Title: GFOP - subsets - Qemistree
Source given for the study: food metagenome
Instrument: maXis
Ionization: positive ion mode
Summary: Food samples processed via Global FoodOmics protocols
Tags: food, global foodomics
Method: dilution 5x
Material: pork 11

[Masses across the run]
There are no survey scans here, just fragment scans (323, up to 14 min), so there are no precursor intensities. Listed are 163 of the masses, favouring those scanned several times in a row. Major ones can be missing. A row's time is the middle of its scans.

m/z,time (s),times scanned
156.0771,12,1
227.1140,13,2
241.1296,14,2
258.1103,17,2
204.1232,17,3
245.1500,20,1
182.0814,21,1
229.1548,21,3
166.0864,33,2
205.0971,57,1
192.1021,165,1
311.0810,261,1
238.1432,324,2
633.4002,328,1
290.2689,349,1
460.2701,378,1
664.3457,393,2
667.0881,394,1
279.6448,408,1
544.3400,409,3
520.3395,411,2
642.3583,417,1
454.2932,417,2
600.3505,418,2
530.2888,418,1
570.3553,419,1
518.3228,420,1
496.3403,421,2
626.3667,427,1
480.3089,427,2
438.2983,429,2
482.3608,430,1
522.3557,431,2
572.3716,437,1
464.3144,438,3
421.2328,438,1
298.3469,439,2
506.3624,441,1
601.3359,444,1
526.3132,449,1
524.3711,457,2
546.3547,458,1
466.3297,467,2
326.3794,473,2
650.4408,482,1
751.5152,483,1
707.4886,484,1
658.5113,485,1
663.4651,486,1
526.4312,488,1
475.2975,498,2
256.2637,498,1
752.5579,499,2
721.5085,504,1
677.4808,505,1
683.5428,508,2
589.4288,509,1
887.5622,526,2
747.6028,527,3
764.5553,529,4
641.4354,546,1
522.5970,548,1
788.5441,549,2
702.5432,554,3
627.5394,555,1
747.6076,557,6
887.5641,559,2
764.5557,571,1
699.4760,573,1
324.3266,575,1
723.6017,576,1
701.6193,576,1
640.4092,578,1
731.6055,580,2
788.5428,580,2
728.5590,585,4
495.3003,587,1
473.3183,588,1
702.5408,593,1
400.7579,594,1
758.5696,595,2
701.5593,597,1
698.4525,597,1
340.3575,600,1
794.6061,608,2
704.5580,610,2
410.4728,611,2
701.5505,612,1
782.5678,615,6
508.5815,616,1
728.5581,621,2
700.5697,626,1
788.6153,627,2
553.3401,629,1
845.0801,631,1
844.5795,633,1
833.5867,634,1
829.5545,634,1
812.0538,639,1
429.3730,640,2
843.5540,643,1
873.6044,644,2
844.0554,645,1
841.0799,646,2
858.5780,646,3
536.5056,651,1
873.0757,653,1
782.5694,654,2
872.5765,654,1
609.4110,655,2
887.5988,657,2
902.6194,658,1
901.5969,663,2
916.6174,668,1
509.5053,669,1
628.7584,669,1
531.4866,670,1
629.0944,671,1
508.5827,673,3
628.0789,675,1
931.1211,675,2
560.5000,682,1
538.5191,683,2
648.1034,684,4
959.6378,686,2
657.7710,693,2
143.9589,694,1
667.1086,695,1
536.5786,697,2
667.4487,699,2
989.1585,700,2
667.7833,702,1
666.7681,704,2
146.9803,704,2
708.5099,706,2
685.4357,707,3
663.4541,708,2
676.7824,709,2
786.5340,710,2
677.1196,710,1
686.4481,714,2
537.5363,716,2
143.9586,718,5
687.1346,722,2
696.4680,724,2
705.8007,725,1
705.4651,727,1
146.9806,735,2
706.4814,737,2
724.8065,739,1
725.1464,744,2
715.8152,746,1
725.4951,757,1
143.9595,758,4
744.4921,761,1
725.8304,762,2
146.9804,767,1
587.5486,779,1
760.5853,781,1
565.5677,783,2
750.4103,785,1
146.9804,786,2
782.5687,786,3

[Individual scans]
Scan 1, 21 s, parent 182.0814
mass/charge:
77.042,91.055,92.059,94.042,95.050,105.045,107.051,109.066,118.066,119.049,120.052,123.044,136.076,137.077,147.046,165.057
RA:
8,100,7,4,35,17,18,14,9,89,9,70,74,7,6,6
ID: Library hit: Tyrosine; C9H11NO3; [M+H]+; NC(Cc1ccc(O)cc1)C(=O)O. Belongs to Organic acids and derivatives > Carboxylic acids and derivatives.
Annotated peaks: 91.055 C7H7+ benzyl/tropylium; 95.050 C6H7O+ from *c1ccc(O)cc1; 119.049 C8H7O+ (CH5NO2 lost); 123.044 C7H7O2+ (C2H5NO lost); 136.076 C8H10NO+ tyrosine immonium

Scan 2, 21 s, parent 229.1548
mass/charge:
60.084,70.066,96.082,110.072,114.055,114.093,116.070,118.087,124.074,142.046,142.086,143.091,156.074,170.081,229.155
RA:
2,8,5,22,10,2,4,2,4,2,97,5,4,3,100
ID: [M]+ of C11H21N2O3, probably Tmap, CC(C(=O)N1CCCC1C(=O)[O-])[N+](C)(C)C. (p = 0.77).
Possible structures for C11H20N2O3 [M]+ (probability): 77% Tmap, CC(C(=O)N1CCCC1C(=O)[O-])[N+](C)(C)C; 23% other
Annotated peaks: 96.082 C6H10N+; 114.055 C5H8NO2+; 142.086 C7H12NO2+ (C4H9NO lost); 229.155 precursor

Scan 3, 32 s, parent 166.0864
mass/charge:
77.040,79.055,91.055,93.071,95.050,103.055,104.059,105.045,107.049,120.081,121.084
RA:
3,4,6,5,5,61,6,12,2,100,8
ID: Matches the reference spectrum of Phenylalanine. Formula C9H11NO2, ion [M+H]+, structure NC(Cc1ccccc1)C(=O)O.
Annotated peaks: 91.055 C7H7+ benzyl/tropylium; 93.071 C7H9+ from *Cc1ccccc1; 95.050 C6H7O+ (C3H5NO lost); 103.055 C8H7+ (CH5NO2 lost); 120.081 C8H10N+ phenylalanine immonium

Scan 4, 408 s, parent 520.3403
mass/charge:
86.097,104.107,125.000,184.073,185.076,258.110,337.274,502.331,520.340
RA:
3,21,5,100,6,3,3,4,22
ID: Fragments are those of a lysophosphatidylcholine. Mass fits LPC 18:2, C26H50NO7P, as [M+H]+.
Annotated peaks: 104.107 C5H14NO+; 125.000 C2H6O4P+; 520.340 precursor

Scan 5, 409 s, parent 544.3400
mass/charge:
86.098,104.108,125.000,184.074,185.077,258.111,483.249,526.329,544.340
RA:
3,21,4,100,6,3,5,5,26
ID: lysophosphatidylcholine; LPC 20:4; C28H50NO7P; [M+H]+.
Annotated peaks: 104.108 C5H14NO+; 125.000 C2H6O4P+; 526.329 C28H49NO6P+ (H2O lost); 544.340 precursor

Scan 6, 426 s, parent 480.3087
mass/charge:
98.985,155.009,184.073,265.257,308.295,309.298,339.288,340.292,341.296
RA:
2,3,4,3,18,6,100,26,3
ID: Lipid: LPE 18:1 (C23H46NO7P, [M+H]+).
Annotated peaks: 308.295 C20H38NO+

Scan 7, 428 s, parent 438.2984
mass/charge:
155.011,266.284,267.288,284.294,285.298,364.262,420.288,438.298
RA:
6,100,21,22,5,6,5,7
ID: [M+H]+ of LPE O-16:1, C21H44NO6P; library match, given at the level the spectrum supports. Compound class: ether lysophosphatidylethanolamine.
Annotated peaks: 155.011 C3H8O5P+; 266.284 C18H36N+; 284.294 C18H38NO+; 364.262 C18H39NO4P+ (C3H6O2 lost); 420.288 C21H43NO5P+ (H2O lost); 438.298 precursor

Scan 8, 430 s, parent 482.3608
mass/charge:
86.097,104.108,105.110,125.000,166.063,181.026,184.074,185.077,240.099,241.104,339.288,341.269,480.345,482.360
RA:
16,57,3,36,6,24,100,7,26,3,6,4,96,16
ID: Likely the lipid LPC O-16:0 (C24H52NO6P, [M+H]+). (p = 0.74).
Annotated peaks: 86.097 C5H12N+; 104.108 C5H14NO+; 125.000 C2H6O4P+; 166.063 C5H13NO3P+; 181.026 C5H10O5P+; 240.099 C8H19NO5P+; 482.360 precursor

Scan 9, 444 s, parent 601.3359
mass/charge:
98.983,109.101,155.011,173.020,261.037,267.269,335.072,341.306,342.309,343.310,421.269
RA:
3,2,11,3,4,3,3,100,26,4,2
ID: Likely the lipid LPI 18:0 (C27H53O12P, [M+H]+). (p = 0.78).
Annotated peaks: 155.011 C3H8O5P+; 341.306 C21H41O3+

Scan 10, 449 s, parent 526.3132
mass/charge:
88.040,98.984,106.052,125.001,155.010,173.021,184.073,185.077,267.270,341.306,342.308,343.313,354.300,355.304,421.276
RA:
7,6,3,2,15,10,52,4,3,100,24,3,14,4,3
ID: A weak lead: LPS 18:0, C24H48NO9P, [M+H]+. (p = 0.57).
Annotated peaks: 88.040 C3H6NO2+; 98.984 H4O4P+; 155.010 C3H8O5P+; 173.021 C3H10O6P+; 341.306 C21H41O3+

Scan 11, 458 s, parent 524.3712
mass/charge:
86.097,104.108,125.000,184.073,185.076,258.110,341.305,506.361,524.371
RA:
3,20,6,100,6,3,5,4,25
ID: Fragments are those of a lysophosphatidylcholine. Mass fits LPC 18:0, C26H54NO7P, as [M+H]+.
Annotated peaks: 104.108 C5H14NO+; 125.000 C2H6O4P+; 341.305 C21H41O3+; 506.361 C26H53NO6P+ (H2O lost); 524.371 precursor

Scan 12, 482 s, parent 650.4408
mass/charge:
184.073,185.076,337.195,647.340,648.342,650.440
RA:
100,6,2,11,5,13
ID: A weak lead: PC 25:1;O, C33H64NO9P, [M+H]+. (p = 0.53)

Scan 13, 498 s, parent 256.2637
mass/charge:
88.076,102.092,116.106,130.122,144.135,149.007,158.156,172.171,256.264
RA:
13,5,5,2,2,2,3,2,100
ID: Tentatively Palmitamide, CCCCCCCCCCCCCCCC(N)=O or a related isomer (C16H33NO, [M+H]+). (p = 0.63). Class: Fatty Acyls. This scan alone may not settle the call.
Possible structures for C16H33NO [M+H]+ (probability): 44% Palmitamide, CCCCCCCCCCCCCCCC(N)=O; 4% N-methylpentadecanamide, CCCCCCCCCCCCCCC(=O)NC; 52% other
Annotated peaks: 88.076 C4H10NO+; 102.092 C5H12NO+; 116.106 C6H14NO+; 172.171 C10H22NO+ (C6H12 lost); 256.264 precursor

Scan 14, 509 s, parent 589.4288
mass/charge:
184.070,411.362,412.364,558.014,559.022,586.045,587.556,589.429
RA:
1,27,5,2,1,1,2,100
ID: Tentatively CCCCCCCCCCCCCCOCCOCCOCCOCCOCCOCCOCCOCCO or a related isomer (C30H62O9, [M+Na]+). (p = 0.55) Class: Organooxygen compounds. Another ion of the same compound would help confirm this.

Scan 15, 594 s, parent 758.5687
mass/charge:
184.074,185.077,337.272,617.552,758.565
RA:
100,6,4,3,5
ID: PC 34:2, C42H80NO8P, [M+H]+; phosphatidylcholine by its class-specific fragments.

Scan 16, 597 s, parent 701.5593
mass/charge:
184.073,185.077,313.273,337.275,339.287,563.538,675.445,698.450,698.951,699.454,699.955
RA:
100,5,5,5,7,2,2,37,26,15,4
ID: Lipid: SM 34:2;O2 (C39H77N2O6P, [M+H]+).
Annotated peaks: 337.275 C21H37O3+

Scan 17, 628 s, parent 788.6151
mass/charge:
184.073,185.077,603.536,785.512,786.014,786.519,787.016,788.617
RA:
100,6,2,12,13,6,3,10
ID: Fragments are those of a phosphatidylcholine. Mass fits PC 36:1, C44H86NO8P, as [M+H]+. Sum composition; the individual chains are not resolved.

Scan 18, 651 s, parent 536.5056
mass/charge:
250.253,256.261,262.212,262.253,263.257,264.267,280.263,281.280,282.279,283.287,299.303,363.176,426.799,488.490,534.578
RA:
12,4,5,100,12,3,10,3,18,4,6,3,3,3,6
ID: A weak lead: Cer 34:2;O2, C34H65NO3, [M+H]+. (p = 0.53).
Annotated peaks: 250.253 C17H32N+; 262.253 C18H32N+; 280.263 C18H34NO+; 282.279 C18H36NO+

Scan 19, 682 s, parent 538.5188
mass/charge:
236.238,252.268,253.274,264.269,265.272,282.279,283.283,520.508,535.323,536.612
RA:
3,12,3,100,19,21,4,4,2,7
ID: Lipid: Cer 18:1;O2/16:0 (C34H67NO3, [M+H]+).
Annotated peaks: 252.268 C17H34N+; 264.269 C18H34N+

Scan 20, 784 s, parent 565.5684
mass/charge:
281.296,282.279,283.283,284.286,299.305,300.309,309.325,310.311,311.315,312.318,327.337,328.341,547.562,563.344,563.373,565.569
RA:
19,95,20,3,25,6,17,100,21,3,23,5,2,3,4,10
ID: Tentatively N-[2-(hexadecanoylamino)ethyl]octadecanamide, CCCCCCCCCCCCCCCCCC(=O)NCCNC(=O)CCCCCCCCCCCCCCC or a related isomer (C36H72N2O2, [M+H]+). (p = 0.64). Class: Fatty Acyls.
Annotated peaks: 281.296 C18H37N2+; 282.279 C18H36NO+; 310.311 C20H40NO+; 327.337 C20H43N2O+; 565.569 precursor

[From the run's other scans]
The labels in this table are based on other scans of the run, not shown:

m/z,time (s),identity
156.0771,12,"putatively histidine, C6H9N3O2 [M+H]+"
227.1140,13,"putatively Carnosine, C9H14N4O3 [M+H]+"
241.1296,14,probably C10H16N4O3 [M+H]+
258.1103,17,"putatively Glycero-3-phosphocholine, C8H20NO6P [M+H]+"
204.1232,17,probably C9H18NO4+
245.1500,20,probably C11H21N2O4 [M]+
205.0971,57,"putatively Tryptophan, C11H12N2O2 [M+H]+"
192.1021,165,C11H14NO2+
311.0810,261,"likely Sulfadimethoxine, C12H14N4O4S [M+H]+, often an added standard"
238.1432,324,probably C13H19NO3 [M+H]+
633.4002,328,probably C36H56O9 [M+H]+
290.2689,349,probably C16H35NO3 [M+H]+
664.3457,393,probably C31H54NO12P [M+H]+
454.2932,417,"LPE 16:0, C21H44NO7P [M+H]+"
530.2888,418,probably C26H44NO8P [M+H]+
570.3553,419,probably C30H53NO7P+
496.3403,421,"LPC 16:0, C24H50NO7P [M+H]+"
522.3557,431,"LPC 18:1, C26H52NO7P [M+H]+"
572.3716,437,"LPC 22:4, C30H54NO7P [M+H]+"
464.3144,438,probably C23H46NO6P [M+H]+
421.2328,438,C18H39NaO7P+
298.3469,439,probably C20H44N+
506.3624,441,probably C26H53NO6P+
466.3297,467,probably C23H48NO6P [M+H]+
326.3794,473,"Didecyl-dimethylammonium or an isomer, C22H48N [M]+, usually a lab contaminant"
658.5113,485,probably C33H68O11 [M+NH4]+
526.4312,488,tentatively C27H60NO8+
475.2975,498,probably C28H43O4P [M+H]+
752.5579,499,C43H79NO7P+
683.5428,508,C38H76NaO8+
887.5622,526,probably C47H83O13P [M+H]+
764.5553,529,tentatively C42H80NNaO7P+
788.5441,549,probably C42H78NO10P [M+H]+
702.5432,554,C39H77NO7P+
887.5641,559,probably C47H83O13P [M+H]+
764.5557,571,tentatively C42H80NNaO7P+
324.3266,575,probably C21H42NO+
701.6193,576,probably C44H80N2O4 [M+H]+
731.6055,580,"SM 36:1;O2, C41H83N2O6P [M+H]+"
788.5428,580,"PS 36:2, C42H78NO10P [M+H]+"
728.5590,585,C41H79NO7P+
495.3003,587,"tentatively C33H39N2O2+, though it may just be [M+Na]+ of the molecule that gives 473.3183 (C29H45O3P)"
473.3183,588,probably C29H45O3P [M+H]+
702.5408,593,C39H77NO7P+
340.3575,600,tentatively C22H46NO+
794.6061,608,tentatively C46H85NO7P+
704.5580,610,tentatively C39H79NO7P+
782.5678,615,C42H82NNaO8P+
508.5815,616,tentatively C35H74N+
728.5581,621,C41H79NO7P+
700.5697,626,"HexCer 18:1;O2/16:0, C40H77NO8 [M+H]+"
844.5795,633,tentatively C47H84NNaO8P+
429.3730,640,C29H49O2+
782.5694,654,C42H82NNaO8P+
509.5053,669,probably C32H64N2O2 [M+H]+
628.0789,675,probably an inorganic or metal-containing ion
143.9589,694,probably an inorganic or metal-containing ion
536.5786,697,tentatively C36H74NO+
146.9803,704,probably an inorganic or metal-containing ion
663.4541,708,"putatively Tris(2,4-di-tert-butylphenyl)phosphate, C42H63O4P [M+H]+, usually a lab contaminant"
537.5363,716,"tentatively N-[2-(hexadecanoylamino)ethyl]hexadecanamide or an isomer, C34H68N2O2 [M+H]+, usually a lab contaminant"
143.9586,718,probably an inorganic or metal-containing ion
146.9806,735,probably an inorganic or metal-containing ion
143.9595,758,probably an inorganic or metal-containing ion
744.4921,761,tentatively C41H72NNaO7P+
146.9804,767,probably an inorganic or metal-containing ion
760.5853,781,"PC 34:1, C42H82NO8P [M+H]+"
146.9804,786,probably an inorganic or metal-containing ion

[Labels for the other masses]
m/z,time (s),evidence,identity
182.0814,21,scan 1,"putatively Tyrosine, C9H11NO3 [M+H]+"
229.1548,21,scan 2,"likely Tmap, C11H21N2O3 [M]+"
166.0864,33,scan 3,"putatively Phenylalanine, C9H11NO2 [M+H]+"
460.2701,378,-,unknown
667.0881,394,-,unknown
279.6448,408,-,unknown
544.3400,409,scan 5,"LPC 20:4, C28H50NO7P [M+H]+"
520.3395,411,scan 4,"LPC 18:2, C26H50NO7P [M+H]+"
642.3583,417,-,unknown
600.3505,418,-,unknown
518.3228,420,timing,probably [M+Na]+ of the molecule that gives 496.3403 (LPC 16:0)
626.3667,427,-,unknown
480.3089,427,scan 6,"LPE 18:1, C23H46NO7P [M+H]+"
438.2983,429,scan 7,"putatively LPE O-16:1, C21H44NO6P [M+H]+"
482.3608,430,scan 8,"likely LPC O-16:0, C24H52NO6P [M+H]+"
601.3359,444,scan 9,"likely LPI 18:0, C27H53O12P [M+H]+"
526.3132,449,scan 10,"tentatively LPS 18:0, C24H48NO9P [M+H]+"
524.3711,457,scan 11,"LPC 18:0, C26H54NO7P [M+H]+"
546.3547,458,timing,probably [M+Na]+ of the molecule that gives 524.3711 (LPC 18:0)
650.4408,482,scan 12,"tentatively PC 25:1;O, C33H64NO9P [M+H]+"
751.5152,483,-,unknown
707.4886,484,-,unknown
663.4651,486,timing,probably [M+Na]+ of the molecule that gives 658.5113 (C33H68O11)
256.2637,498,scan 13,"tentatively Palmitamide or an isomer, C16H33NO [M+H]+, usually a lab contaminant"
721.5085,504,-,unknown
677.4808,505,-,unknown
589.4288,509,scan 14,"tentatively CCCCCCCCCCCCCCOCCOCCOCCOCCOCCOCCOCCOCCO or an isomer, C30H62O9 [M+Na]+, usually a lab contaminant"
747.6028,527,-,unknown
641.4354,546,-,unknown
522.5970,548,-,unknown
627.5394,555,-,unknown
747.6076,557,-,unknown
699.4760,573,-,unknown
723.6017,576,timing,probably [M+Na]+ of the molecule that gives 701.6193 (C44H80N2O4)
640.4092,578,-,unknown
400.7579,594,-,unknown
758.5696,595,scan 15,"PC 34:2, C42H80NO8P [M+H]+"
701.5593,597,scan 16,"SM 34:2;O2, C39H77N2O6P [M+H]+"
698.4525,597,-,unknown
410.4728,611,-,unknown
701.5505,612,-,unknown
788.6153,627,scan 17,"PC 36:1, C44H86NO8P [M+H]+"
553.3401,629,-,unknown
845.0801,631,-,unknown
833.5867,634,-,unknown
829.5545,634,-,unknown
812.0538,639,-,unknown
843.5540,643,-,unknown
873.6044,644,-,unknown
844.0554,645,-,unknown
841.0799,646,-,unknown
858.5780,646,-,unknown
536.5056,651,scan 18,"tentatively Cer 34:2;O2, C34H65NO3 [M+H]+"
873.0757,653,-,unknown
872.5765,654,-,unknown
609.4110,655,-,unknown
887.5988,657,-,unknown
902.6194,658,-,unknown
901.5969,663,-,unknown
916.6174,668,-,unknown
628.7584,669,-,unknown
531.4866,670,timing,probably [M+Na]+ of the molecule that gives 509.5053 (C32H64N2O2)
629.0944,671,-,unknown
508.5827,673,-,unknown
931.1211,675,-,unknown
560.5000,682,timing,probably [M+Na]+ of the molecule that gives 538.5191 (Cer 18:1;O2/16:0)
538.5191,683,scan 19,"Cer 18:1;O2/16:0, C34H67NO3 [M+H]+"
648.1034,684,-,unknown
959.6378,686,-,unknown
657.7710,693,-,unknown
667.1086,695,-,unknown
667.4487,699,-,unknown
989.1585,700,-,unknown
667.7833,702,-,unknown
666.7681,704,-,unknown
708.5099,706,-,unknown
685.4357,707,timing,"probably [M+Na]+ of the molecule that gives 663.4541 (putatively Tris(2,4-di-tert-butylphenyl)phosphate), usually a lab contaminant"
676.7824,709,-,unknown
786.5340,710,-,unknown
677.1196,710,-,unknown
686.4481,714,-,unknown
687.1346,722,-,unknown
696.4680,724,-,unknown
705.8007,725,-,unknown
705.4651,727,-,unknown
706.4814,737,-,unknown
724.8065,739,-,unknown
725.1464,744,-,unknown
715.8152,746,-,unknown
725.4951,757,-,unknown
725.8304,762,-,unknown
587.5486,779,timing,"probably [M+Na]+ of the molecule that gives 565.5677 (tentatively N-[2-(hexadecanoylamino)ethyl]octadecanamide or an isomer), usually a lab contaminant"
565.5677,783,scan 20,"tentatively N-[2-(hexadecanoylamino)ethyl]octadecanamide or an isomer, C36H72N2O2 [M+H]+, usually a lab contaminant"
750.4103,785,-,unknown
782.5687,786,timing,probably [M+Na]+ of the molecule that gives 760.5853 (PC 34:1)

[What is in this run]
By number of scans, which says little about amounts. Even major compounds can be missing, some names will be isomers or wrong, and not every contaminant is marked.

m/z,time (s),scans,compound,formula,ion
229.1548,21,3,likely Tmap,C11H21N2O3,[M]+
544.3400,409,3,LPC 20:4,C28H50NO7P,[M+H]+
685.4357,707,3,"putatively Tris(2,4-di-tert-butylphenyl)phosphate, usually a lab contaminant",C42H63O4P,probably [M+Na]+
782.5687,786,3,PC 34:1,C42H82NO8P,probably [M+Na]+
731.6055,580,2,SM 36:1;O2,C41H83N2O6P,[M+H]+
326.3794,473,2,"Didecyl-dimethylammonium or an isomer, usually a lab contaminant",C22H48N,[M]+
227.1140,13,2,putatively Carnosine,C9H14N4O3,[M+H]+
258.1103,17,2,putatively Glycero-3-phosphocholine,C8H20NO6P,[M+H]+
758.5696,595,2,PC 34:2,C42H80NO8P,[M+H]+
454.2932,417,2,LPE 16:0,C21H44NO7P,[M+H]+
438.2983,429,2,putatively LPE O-16:1,C21H44NO6P,[M+H]+
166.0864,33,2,putatively Phenylalanine,C9H11NO2,[M+H]+
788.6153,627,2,PC 36:1,C44H86NO8P,[M+H]+
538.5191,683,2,Cer 18:1;O2/16:0,C34H67NO3,[M+H]+
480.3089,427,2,LPE 18:1,C23H46NO7P,[M+H]+
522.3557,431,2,LPC 18:1,C26H52NO7P,[M+H]+
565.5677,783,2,"tentatively N-[2-(hexadecanoylamino)ethyl]octadecanamide or an isomer, usually a lab contaminant",C36H72N2O2,[M+H]+
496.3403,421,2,LPC 16:0,C24H50NO7P,[M+H]+
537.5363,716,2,"tentatively N-[2-(hexadecanoylamino)ethyl]hexadecanamide or an isomer, usually a lab contaminant",C34H68N2O2,[M+H]+
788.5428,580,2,PS 36:2,C42H78NO10P,[M+H]+
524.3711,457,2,LPC 18:0,C26H54NO7P,[M+H]+
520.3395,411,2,LPC 18:2,C26H50NO7P,[M+H]+
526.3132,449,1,tentatively LPS 18:0,C24H48NO9P,[M+H]+
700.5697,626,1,HexCer 18:1;O2/16:0,C40H77NO8,[M+H]+
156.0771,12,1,putatively histidine,C6H9N3O2,[M+H]+
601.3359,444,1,likely LPI 18:0,C27H53O12P,[M+H]+
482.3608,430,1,likely LPC O-16:0,C24H52NO6P,[M+H]+
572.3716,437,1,LPC 22:4,C30H54NO7P,[M+H]+
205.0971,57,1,putatively Tryptophan,C11H12N2O2,[M+H]+
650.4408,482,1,tentatively PC 25:1;O,C33H64NO9P,[M+H]+
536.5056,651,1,tentatively Cer 34:2;O2,C34H65NO3,[M+H]+
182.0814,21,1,putatively Tyrosine,C9H11NO3,[M+H]+
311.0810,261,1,"likely Sulfadimethoxine, often an added standard",C12H14N4O4S,[M+H]+
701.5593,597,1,SM 34:2;O2,C39H77N2O6P,[M+H]+
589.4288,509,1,"tentatively CCCCCCCCCCCCCCOCCOCCOCCOCCOCCOCCOCCOCCO or an isomer, usually a lab contaminant",C30H62O9,[M+Na]+
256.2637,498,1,"tentatively Palmitamide or an isomer, usually a lab contaminant",C16H33NO,[M+H]+